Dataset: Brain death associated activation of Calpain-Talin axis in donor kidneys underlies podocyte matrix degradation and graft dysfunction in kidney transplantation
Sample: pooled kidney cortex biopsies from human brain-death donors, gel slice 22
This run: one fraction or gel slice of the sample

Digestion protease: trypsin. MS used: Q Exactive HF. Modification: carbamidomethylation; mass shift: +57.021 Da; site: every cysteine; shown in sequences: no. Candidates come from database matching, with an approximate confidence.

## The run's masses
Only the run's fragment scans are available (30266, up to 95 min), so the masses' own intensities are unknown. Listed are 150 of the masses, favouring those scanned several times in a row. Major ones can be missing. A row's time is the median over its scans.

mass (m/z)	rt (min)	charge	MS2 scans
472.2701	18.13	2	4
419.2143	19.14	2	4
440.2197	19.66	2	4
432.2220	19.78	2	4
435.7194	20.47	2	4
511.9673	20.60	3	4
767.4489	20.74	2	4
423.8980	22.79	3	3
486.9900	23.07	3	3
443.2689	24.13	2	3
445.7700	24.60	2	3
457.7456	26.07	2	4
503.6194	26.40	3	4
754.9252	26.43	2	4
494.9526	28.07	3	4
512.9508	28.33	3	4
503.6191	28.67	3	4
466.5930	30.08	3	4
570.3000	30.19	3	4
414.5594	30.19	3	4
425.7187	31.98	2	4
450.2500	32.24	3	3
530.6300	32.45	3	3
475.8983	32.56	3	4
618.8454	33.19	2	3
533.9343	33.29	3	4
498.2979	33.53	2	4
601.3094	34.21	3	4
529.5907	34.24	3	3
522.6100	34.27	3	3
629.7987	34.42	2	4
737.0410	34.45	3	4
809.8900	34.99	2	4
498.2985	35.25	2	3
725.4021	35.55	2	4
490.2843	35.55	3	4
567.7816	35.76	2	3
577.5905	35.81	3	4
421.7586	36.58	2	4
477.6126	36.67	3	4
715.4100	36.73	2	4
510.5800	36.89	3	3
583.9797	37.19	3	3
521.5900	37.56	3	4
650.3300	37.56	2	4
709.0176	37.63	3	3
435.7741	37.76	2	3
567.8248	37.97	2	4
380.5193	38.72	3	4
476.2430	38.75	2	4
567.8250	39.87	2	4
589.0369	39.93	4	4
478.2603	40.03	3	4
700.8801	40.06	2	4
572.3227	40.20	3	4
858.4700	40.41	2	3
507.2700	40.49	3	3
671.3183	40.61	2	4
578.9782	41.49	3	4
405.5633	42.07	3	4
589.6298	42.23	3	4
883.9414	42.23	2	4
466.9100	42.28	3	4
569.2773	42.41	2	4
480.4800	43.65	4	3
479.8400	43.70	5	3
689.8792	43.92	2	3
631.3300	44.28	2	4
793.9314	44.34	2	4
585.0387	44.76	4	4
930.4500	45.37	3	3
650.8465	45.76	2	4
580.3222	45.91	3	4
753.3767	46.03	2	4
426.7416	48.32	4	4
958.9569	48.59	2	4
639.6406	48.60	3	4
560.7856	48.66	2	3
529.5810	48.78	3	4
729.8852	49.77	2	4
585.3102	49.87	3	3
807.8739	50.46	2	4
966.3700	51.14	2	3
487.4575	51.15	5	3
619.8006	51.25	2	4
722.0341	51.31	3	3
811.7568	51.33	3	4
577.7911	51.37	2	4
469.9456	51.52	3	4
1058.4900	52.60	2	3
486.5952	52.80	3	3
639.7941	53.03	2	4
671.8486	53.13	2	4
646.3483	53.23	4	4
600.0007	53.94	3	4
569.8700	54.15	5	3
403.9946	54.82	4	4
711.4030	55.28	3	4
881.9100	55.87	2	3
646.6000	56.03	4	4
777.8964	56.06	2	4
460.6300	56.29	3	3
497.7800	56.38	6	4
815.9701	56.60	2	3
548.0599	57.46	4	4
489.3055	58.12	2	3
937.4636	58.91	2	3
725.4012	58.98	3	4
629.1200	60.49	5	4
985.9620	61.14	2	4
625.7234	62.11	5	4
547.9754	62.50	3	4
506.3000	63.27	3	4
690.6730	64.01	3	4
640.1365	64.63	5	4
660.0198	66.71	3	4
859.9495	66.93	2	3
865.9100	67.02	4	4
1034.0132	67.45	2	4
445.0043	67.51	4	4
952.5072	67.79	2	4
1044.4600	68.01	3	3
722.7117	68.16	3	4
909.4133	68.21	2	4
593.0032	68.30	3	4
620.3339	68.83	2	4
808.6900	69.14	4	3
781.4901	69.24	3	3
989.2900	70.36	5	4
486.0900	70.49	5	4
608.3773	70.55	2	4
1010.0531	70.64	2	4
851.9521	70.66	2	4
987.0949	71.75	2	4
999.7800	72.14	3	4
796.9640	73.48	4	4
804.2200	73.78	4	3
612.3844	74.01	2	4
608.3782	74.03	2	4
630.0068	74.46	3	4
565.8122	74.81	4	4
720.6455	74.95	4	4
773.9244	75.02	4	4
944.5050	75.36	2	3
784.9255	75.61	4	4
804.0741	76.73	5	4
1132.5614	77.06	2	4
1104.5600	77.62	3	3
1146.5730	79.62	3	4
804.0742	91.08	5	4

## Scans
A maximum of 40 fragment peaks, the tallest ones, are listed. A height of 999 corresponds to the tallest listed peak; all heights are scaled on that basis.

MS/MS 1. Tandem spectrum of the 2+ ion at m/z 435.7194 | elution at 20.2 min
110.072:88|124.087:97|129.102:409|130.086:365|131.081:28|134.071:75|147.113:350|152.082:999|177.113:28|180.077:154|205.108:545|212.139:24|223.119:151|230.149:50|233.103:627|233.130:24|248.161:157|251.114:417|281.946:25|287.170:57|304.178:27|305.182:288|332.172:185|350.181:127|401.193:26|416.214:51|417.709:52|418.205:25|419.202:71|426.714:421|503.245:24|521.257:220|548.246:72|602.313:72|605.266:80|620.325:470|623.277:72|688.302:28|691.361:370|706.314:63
Ranking:
  [Acetyl]-HAVSEGTK: 90%
Fragment assignments: y1+ 147.11; y2+ 248.16; y3+ 305.18; y5+ 521.26; y6+ 620.33; y7+ 691.36; b1+ 180.08; b2+ 251.11; b3+ 350.18; b6+ 623.28; y1-H2O+ 129.10; y1-NH3+ 130.09; y2-H2O+ 230.15; y3-H2O+ 287.17; y4-H2O+ 416.21; y5-H2O+ 503.25; y6-H2O+ 602.31; b2-H2O+ 233.10; b3-H2O+ 332.17; b4-H2O+ 419.20; b5-H2O+ 548.25; b6-H2O+ 605.27; b7-H2O+ 706.31; a1+ 152.08; a2+ 223.12; p-H2O++ 426.71; imm. H 110.07

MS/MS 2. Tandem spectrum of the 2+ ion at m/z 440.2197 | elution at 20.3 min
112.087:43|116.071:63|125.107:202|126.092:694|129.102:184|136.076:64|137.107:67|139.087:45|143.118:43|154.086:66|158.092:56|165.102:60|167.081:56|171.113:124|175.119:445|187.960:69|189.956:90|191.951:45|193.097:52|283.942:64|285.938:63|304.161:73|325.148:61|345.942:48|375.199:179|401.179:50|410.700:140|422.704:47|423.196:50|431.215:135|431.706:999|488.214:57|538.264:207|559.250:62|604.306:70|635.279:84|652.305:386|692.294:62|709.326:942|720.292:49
Ranking:
  [Acetyl]-KGNYAER: 90%
Fragment assignments: y1+ 175.12; y2+ 304.16; y3+ 375.20; y4+ 538.26; y5+ 652.31; y6+ 709.33; b1+ 171.11; y1-NH3+ 158.09; y5-NH3+ 635.28; y6-NH3+ 692.29; b3-NH3+ 325.15; b4-NH3+ 488.21; b5-NH3+ 559.25; a1+ 143.12; p-H2O++ 431.22; p-NH3++ 431.71; imm. R-NH3 112.09; imm. Y 136.08

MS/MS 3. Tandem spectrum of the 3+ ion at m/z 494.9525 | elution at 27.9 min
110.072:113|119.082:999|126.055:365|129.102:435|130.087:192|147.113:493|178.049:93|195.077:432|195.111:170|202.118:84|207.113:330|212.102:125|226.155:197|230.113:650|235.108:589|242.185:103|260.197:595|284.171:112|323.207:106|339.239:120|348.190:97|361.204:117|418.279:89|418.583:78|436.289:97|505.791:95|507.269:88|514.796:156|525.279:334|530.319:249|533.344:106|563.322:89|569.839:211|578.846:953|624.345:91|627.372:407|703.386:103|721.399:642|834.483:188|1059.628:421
Ranking:
  TQPPPKLPVGPSHK: 99%
Fragment assignments: y1+ 147.11; y2+ 284.17; y5+ 525.28; y6+ 624.35; y7+ 721.40; y7++ 361.20; y8+ 834.48; y10+ 1059.63; y10++ 530.32; y11++ 578.85; y12++ 627.37; y12+++ 418.58; b2+ 230.11; y1-H2O+ 129.10; y1-NH3+ 130.09; y5-H2O+ 507.27; y7-H2O+ 703.39; y11-H2O++ 569.84; b2-H2O+ 212.10; a2+ 202.12; internal PP 195.11; internal PK 226.16; internal KL 242.19; internal PPK 323.21; internal PKL 339.24; internal PPKL 436.29; internal PPPKL 533.34; imm. H 110.07

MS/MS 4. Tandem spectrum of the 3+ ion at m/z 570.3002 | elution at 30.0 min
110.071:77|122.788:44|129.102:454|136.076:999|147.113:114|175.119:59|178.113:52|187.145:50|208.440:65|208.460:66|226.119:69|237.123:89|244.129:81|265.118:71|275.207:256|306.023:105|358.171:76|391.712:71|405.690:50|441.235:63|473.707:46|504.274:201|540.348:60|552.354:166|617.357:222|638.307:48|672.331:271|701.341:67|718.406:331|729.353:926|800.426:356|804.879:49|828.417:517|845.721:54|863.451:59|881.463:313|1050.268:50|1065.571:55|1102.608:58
Ranking:
  LRTEGDGVYTLNDKK: 99%
Fragment assignments: y1+ 147.11; y2+ 275.21; y4+ 504.27; y5+ 617.36; y6+ 718.41; y7+ 881.46; y7++ 441.24; b6+ 672.33; b7+ 729.35; b8+ 828.42; y1-H2O+ 129.10; y4-NH3++ 244.13; y7-H2O+ 863.45; a8+ 800.43; internal YT-CO 237.12; internal YT 265.12; internal NDK 358.17; imm. Y 136.08

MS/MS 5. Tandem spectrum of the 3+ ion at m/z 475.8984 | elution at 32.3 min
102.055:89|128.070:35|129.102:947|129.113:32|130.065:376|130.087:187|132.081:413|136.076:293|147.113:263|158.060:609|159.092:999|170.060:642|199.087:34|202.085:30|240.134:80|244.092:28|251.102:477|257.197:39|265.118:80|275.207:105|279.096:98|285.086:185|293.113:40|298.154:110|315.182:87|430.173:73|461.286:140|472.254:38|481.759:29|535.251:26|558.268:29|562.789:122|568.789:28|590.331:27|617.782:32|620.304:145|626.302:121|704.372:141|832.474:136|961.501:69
Ranking:
  WDYEKNEWKK: 99%
Fragment assignments: y1+ 147.11; y2+ 275.21; y3+ 461.29; y4+ 590.33; y5+ 704.37; y6+ 832.47; y7+ 961.50; y8++ 562.79; y9++ 620.30; y1-H2O+ 129.10; y1-NH3+ 130.09; y2-H2O+ 257.20; y7-H2O++ 472.25; internal NEW 430.17; internal YEKN 535.25; internal KNEW 558.27; imm. E 102.06; imm. Y 136.08; imm. W 159.09

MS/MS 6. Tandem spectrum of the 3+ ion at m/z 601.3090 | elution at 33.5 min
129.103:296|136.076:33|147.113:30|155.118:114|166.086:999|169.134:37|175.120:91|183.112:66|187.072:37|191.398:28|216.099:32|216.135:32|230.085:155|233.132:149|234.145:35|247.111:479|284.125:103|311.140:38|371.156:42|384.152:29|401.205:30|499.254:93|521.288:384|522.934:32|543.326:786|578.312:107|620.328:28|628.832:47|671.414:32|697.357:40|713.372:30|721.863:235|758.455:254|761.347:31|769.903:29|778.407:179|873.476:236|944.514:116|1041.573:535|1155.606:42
Ranking:
  VM[Oxidation]LGETNPADSKPGTIR: 99%
Fragment assignments: y1+ 175.12; y5+ 543.33; y6+ 671.41; y7+ 758.46; y8+ 873.48; y9+ 944.51; y10+ 1041.57; y10++ 521.29; y11+ 1155.61; y11++ 578.31; y12++ 628.83; y14++ 721.86; y15++ 778.41; b2+ 247.11; b7+ 761.35; y12-NH3++ 620.33; y15-NH3++ 769.90; b2-CH4SO+ 183.11; internal GE 187.07; internal TN 216.10; internal SK 216.14; internal PAD 284.13; internal PADS 371.16; internal LGET 401.21; internal PADSK 499.25

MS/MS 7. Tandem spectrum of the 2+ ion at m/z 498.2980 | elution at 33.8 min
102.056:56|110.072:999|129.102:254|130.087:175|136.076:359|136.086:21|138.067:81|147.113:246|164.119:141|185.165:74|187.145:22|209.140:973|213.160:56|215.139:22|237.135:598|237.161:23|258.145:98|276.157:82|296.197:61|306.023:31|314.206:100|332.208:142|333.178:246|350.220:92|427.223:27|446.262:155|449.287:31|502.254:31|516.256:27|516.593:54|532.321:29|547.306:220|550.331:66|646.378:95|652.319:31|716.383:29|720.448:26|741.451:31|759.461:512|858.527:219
Ranking:
  HVLVTLGEK: 99%
Fragment assignments: y1+ 147.11; y2+ 276.16; y3+ 333.18; y4+ 446.26; y5+ 547.31; y6+ 646.38; y7+ 759.46; y8+ 858.53; b2+ 237.14; b3+ 350.22; b4+ 449.29; b5+ 550.33; b6++ 332.21; b7+ 720.45; y1-H2O+ 129.10; y1-NH3+ 130.09; y2-H2O+ 258.15; y7-H2O+ 741.45; b5-H2O+ 532.32; a2+ 209.14; internal VL-CO 185.17; internal TL-CO 187.15; internal VL 213.16; internal TL 215.14; internal LVT-H2O 296.20; internal LVT 314.21; imm. E 102.06; imm. H 110.07

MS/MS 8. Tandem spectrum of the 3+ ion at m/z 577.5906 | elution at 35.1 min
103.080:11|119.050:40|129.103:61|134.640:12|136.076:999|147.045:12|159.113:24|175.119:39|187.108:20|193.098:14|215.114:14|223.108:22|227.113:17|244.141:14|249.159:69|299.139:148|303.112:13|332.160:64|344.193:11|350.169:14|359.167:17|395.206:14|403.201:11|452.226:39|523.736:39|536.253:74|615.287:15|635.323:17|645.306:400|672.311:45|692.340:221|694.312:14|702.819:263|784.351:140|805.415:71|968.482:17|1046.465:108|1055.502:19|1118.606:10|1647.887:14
Ranking:
  YYDSRPGGYGYGYGR: 99%
Fragment assignments: y1+ 175.12; y3+ 395.21; y4+ 452.23; y5+ 615.29; y6+ 672.31; y10+ 1046.47; y10++ 523.74; y12++ 645.31; y13++ 702.82; y14++ 784.35; y2-NH3+ 215.11; y13-NH3++ 694.31; a2+ 299.14; internal SR 244.14; internal DSR 359.17; imm. Y 136.08

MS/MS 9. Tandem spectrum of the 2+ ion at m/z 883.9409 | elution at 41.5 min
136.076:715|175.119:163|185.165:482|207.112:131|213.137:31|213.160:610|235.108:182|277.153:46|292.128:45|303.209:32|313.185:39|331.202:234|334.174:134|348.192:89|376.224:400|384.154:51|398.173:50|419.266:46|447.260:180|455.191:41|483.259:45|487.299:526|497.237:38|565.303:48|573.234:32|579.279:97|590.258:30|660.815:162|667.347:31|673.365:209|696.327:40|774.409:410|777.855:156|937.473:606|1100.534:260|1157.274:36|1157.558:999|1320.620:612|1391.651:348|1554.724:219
Ranking:
  VLYAYGYYTGEPSKR: 99%
Fragment assignments: y1+ 175.12; y4+ 487.30; y6+ 673.37; y7+ 774.41; y8+ 937.47; y9+ 1100.53; y10+ 1157.56; y10++ 579.28; y11+ 1320.62; y11++ 660.82; y12+ 1391.65; y12++ 696.33; y13+ 1554.72; y13++ 777.86; b2+ 213.16; b3+ 376.22; b4+ 447.26; b6+ 667.35; a2+ 185.17; a4+ 419.27; internal YA-CO 207.11; internal YA 235.11; internal LY 277.15; internal AYG 292.13; internal PSK 313.19; internal LYA 348.19; internal YGY 384.15; internal YAY 398.17; internal YAYG 455.19; imm. Y 136.08

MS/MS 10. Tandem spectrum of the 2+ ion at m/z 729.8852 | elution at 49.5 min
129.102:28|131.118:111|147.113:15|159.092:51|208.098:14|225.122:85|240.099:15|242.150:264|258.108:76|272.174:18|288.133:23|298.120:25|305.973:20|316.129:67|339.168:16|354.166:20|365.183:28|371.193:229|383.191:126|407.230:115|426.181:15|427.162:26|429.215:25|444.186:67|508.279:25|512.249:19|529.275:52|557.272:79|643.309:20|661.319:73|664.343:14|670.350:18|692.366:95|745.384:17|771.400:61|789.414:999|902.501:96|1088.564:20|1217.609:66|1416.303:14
Ranking:
  IQEWIPPSTPYK: 99%
Fragment assignments: y1+ 147.11; y3+ 407.23; y4+ 508.28; y6+ 692.37; y7+ 789.41; y8+ 902.50; y9+ 1088.56; y10+ 1217.61; b2+ 242.15; b3+ 371.19; b4+ 557.27; b5+ 670.35; y1-H2O+ 129.10; y7-H2O+ 771.40; y11-H2O++ 664.34; b2-NH3+ 225.12; b3-NH3+ 354.17; a4+ 529.28; internal QE-H2O 240.10; internal QE 258.11; internal EW-CO 288.13; internal EW-H2O 298.12; internal EW 316.13; internal PPST 383.19; internal QEW-H2O 426.18; internal EWI 429.22; internal QEW 444.19; internal PPSTPY 643.31; imm. W 159.09

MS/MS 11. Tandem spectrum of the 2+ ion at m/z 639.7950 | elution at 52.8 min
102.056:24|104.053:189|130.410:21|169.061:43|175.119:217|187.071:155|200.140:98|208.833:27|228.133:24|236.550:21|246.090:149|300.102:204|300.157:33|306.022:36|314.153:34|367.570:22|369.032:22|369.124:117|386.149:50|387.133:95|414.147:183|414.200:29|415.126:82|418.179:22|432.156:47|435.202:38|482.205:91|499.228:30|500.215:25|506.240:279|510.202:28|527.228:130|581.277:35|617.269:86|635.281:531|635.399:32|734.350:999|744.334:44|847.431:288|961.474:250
Ranking:
  EGMNIVEAMER: 99%
Fragment assignments: y1+ 175.12; y3+ 435.20; y4+ 506.24; y5+ 635.28; y6+ 734.35; y7+ 847.43; y8+ 961.47; b2+ 187.07; b4+ 432.16; y3-NH3+ 418.18; y5-H2O+ 617.27; b2-H2O+ 169.06; b3-H2O+ 300.10; b4-H2O+ 414.15; b4-NH3+ 415.13; b5-H2O+ 527.23; a1+ 102.06; internal NI-CO 200.14; internal NI 228.13; internal MN 246.09; internal VEA 300.16; imm. M 104.05

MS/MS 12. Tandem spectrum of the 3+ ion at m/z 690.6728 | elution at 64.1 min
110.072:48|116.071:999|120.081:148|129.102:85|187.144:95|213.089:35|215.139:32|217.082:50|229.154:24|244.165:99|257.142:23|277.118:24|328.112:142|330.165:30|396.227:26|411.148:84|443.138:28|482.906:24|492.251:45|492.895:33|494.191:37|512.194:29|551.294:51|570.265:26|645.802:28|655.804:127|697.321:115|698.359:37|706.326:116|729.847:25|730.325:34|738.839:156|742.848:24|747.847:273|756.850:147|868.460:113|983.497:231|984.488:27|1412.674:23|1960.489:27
Ranking:
  DGKLHFGIDPDDTTITDLP: 99%
Fragment assignments: y1+ 116.07; y2+ 229.15; b5+ 551.29; b6+ 698.36; b8+ 868.46; b9+ 983.50; b9++ 492.25; b12++ 655.80; b13++ 706.33; b14++ 756.85; b4-H2O+ 396.23; b13-H2O++ 697.32; b14-H2O++ 747.85; internal TI-CO 187.14; internal DP 213.09; internal TI 215.14; internal DT 217.08; internal DPD 328.11; internal ITD 330.17; internal DPDD 443.14; imm. H 110.07; imm. F 120.08

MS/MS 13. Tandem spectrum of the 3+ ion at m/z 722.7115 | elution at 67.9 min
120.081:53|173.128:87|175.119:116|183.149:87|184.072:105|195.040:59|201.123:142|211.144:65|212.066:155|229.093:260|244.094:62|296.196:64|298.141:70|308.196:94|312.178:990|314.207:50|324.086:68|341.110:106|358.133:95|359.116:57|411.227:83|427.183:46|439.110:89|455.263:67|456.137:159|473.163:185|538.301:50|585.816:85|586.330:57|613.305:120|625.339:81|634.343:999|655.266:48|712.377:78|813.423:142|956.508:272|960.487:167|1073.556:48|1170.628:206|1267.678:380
Ranking:
  NNEDISIIPPLFTVSVDHR: 99%
Fragment assignments: y1+ 175.12; y2+ 312.18; y5+ 613.31; y6+ 712.38; y7+ 813.42; y8+ 960.49; y10+ 1170.63; y10++ 585.82; y11+ 1267.68; y11++ 634.34; b2+ 229.09; b3+ 358.13; b4+ 473.16; y11-H2O++ 625.34; b2-NH3+ 212.07; b3-NH3+ 341.11; b4-NH3+ 456.14; b6-H2O+ 655.27; internal IS-CO 173.13; internal IP-CO 183.15; internal IS 201.12; internal IP 211.14; internal NE 244.09; internal ISI-H2O 296.20; internal IPP 308.20; internal ISI 314.21; internal PPLF 455.26; imm. F 120.08

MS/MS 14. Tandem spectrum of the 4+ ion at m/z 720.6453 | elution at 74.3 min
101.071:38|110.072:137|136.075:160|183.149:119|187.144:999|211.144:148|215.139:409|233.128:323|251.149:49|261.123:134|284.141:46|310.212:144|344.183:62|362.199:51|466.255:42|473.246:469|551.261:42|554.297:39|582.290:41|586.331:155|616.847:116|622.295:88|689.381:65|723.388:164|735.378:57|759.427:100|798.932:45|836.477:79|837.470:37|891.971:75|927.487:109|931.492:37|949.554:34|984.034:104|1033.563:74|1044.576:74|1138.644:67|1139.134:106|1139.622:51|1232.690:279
Ranking:
  TLEPYPLVIAGEHNIPWLLHLPGSGR: 99%
Fragment assignments: y5+ 473.25; y6+ 586.33; y7+ 723.39; y7++ 362.20; y8+ 836.48; y9+ 949.55; y11+ 1232.69; y11++ 616.85; y14++ 798.93; y16++ 891.97; y17++ 927.49; y18++ 984.03; y19++ 1033.56; y19+++ 689.38; y21++ 1138.64; y21+++ 759.43; b2+ 215.14; b3+ 344.18; a2+ 187.14; internal PL-CO 183.15; internal PL 211.14; internal PY-CO 233.13; internal LH 251.15; internal PY 261.12; internal PW 284.14; internal PLV 310.21; imm. H 110.07; imm. Y 136.08

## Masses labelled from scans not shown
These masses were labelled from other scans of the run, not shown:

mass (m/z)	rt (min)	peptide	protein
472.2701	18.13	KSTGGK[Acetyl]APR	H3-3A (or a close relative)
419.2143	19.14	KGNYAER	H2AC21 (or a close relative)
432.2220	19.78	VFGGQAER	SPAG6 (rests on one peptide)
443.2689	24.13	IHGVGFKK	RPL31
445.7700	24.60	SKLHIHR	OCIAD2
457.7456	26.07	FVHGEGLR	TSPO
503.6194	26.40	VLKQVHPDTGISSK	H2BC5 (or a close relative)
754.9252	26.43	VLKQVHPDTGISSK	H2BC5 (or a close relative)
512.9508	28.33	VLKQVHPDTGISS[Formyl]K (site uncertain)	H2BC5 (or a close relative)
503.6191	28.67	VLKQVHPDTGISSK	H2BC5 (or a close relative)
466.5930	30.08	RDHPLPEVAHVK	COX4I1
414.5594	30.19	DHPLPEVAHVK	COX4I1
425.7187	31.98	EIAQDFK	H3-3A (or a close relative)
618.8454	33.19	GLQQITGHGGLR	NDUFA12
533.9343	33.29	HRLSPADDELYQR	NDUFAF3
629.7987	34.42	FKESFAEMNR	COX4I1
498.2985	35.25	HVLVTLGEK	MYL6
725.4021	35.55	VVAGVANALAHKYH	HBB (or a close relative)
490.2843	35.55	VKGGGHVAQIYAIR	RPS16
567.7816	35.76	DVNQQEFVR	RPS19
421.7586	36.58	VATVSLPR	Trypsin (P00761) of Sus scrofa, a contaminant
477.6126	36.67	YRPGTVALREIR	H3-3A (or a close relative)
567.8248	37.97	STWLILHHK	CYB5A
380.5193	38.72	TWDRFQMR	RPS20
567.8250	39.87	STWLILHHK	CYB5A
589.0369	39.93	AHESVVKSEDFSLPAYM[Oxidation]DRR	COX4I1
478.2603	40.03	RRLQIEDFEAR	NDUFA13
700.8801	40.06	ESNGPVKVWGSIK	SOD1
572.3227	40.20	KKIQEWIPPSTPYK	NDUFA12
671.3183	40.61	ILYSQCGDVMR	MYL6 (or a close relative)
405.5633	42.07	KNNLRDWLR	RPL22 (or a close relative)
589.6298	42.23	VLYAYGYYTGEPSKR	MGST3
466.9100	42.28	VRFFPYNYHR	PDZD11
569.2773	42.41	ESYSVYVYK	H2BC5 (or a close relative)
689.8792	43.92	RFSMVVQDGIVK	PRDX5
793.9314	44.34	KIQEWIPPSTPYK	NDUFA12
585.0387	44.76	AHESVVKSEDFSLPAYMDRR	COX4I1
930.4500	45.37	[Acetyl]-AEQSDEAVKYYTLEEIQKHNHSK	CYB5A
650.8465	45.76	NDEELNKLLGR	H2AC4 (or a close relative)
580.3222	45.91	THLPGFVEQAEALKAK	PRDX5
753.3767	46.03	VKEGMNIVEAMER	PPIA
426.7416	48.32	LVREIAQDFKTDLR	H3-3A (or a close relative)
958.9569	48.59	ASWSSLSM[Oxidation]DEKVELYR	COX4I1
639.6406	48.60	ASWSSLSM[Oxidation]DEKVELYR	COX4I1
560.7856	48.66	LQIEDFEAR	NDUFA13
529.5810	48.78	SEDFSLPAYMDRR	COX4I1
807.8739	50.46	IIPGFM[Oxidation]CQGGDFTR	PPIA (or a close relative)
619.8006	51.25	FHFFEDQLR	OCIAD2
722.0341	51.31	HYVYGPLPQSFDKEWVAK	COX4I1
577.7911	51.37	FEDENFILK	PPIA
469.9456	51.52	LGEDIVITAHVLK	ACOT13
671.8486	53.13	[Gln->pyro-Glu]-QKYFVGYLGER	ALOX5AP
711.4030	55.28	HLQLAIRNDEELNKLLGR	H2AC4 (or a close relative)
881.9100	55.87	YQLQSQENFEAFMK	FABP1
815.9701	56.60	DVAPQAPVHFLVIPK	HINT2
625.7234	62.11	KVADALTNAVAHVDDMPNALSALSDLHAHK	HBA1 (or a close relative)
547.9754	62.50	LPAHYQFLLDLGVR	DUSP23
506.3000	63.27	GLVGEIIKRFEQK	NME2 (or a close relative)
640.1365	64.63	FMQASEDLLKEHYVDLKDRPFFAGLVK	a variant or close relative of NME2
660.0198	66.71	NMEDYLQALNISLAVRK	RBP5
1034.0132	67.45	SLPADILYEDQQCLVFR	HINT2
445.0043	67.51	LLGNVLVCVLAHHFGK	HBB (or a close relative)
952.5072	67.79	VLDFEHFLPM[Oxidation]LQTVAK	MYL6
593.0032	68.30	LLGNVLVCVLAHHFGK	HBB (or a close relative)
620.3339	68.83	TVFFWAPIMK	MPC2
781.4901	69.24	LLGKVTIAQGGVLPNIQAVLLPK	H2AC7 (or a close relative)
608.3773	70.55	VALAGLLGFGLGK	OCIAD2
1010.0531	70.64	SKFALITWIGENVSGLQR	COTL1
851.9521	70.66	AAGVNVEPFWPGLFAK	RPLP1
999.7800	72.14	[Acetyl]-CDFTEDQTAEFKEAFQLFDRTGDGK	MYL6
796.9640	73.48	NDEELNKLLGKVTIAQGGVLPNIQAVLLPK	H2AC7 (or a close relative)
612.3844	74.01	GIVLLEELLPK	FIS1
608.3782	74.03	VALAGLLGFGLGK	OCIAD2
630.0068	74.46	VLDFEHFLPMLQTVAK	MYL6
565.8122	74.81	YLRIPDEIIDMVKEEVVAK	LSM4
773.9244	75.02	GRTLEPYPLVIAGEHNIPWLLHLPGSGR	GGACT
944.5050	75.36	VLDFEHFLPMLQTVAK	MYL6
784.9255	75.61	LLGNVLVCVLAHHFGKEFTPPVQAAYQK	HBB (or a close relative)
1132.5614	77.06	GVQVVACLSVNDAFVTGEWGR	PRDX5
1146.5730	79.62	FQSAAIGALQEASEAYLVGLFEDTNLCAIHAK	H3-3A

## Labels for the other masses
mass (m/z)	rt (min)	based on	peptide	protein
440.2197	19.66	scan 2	[Acetyl]-KGNYAER	H2AC21 (or a close relative)
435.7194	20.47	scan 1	[Acetyl]-HAVSEGTK	H2BC5 (or a close relative)
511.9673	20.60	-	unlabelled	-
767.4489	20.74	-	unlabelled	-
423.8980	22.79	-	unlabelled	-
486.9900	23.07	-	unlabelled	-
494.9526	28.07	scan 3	TQPPPKLPVGPSHK	NDUFA7
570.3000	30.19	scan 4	LRTEGDGVYTLNDKK	HP (or a close relative)
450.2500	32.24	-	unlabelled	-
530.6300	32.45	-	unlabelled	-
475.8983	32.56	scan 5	WDYEKNEWKK	COX4I1
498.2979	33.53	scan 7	HVLVTLGEK	MYL6
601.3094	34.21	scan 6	VM[Oxidation]LGETNPADSKPGTIR	NME2 (or a close relative)
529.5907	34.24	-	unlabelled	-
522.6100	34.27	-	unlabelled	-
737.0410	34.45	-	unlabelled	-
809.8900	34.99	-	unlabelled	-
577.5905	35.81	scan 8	YYDSRPGGYGYGYGR	RBM3
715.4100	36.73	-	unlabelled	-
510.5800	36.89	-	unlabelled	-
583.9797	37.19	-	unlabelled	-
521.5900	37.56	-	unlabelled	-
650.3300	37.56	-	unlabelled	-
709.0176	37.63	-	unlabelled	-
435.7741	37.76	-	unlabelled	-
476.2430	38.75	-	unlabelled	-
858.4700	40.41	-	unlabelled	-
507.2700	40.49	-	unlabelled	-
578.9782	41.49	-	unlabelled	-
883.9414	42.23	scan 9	VLYAYGYYTGEPSKR	MGST3
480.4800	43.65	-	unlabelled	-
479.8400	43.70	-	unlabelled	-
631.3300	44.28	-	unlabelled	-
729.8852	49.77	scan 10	IQEWIPPSTPYK	NDUFA12
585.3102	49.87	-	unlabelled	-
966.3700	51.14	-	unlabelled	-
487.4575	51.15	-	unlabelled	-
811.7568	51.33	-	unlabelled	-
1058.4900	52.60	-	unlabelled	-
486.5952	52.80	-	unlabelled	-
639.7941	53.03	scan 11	EGMNIVEAMER	PPIA
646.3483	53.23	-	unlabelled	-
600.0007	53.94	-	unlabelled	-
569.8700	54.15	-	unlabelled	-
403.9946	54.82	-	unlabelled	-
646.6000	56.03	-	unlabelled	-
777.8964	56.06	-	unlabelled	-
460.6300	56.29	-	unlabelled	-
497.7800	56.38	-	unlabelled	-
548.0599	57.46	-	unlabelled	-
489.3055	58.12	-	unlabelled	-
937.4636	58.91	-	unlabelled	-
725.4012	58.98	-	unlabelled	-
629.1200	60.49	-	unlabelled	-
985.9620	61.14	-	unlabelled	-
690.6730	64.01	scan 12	DGKLHFGIDPDDTTITDLP	ASRGL1
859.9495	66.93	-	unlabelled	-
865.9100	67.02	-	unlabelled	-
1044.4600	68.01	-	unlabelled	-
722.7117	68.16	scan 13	NNEDISIIPPLFTVSVDHR	SSR4
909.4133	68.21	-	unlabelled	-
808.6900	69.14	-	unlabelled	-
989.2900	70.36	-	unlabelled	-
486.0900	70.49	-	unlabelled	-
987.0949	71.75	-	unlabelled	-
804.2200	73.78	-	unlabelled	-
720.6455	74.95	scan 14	TLEPYPLVIAGEHNIPWLLHLPGSGR	GGACT
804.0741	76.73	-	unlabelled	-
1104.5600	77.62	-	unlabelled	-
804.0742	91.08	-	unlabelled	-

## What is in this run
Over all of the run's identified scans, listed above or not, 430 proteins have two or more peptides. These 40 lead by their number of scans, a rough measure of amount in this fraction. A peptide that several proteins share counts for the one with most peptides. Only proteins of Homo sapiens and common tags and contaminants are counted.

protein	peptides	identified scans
Histone H2B type 1-D (H2BC5, P58876)	21	185
Peptidyl-prolyl cis-trans isomerase A (PPIA, P62937)	16	163
Cytochrome c oxidase subunit 4 isoform 1, mitochondrial (COX4I1, P13073)	23	142
Histone H3.3 (H3-3A, P84243)	26	131
Hemoglobin subunit beta (HBB, P68871)	23	127
Histone H2A type 1-D (H2AC7, P20671) (or a close relative)	9	126
Nucleoside diphosphate kinase B (NME2, P22392)	25	92
Histone H2A type 1-B/E (H2AC4, P04908) (or a close relative)	3	80
Histone H2A type 2-B (H2AC21, Q8IUE6)	16	77
Myosin light polypeptide 6 (MYL6, P60660)	18	73
Hemoglobin subunit alpha (HBA1, P69905)	12	73
Cytochrome b5 (CYB5A, P00167)	14	71
Peroxiredoxin-5, mitochondrial (PRDX5, P30044)	21	69
ATP synthase F(1) complex subunit delta, mitochondrial (ATP5F1D, P30049)	8	66
Retinol-binding protein 5 (RBP5, P82980)	17	63
Glutathione S-transferase 3, mitochondrial (MGST3, O14880)	8	57
NADH dehydrogenase [ubiquinone] 1 alpha subcomplex subunit 12 (NDUFA12, Q9UI09)	17	55
Small ribosomal subunit protein uS9 (RPS16, P62249)	24	52
Small ribosomal subunit protein eS19 (RPS19, P39019)	23	52
Superoxide dismutase [Cu-Zn] (SOD1, P00441)	14	51
Coactosin-like protein (COTL1, Q14019)	19	47
NADH dehydrogenase [ubiquinone] 1 alpha subcomplex subunit 13 (NDUFA13, Q9P0J0)	16	45
Adenosine 5'-monophosphoramidase HINT2 (HINT2, Q9BX68)	14	42
OCIA domain-containing protein 2 (OCIAD2, Q56VL3)	15	41
Small ribosomal subunit protein uS8 (RPS15A, P62244)	18	38
Large ribosomal subunit protein uL14 (RPL23, P62829)	14	38
Small ribosomal subunit protein uS11 (RPS14, P62263)	12	32
Small ribosomal subunit protein uS10 (RPS20, P60866)	14	31
Gamma-glutamylaminecyclotransferase (GGACT, Q9BVM4)	11	31
Microsomal glutathione S-transferase 1 (MGST1, P10620)	10	31
Profilin-1 (PFN1, P07737)	15	30
Protein FAM162A (FAM162A, Q96A26)	11	30
Histone H1.4 (H1-4, P10412)	13	29
NADH dehydrogenase [ubiquinone] 1 beta subcomplex subunit 5, mitochondrial (NDUFB5, O43674)	8	29
Mitochondrial fission 1 protein (FIS1, Q9Y3D6)	17	28
Ubiquitin-conjugating enzyme E2 N (UBE2N, P61088)	12	28
Acyl-coenzyme A thioesterase 13 (ACOT13, Q9NPJ3)	9	28
Actin, cytoplasmic 2 (ACTG1, P63261)	18	26
Fatty acid-binding protein, heart (FABP3, P05413)	15	26
Histone H2A.Z (H2AZ1, P0C0S5) (or a close relative)	6	26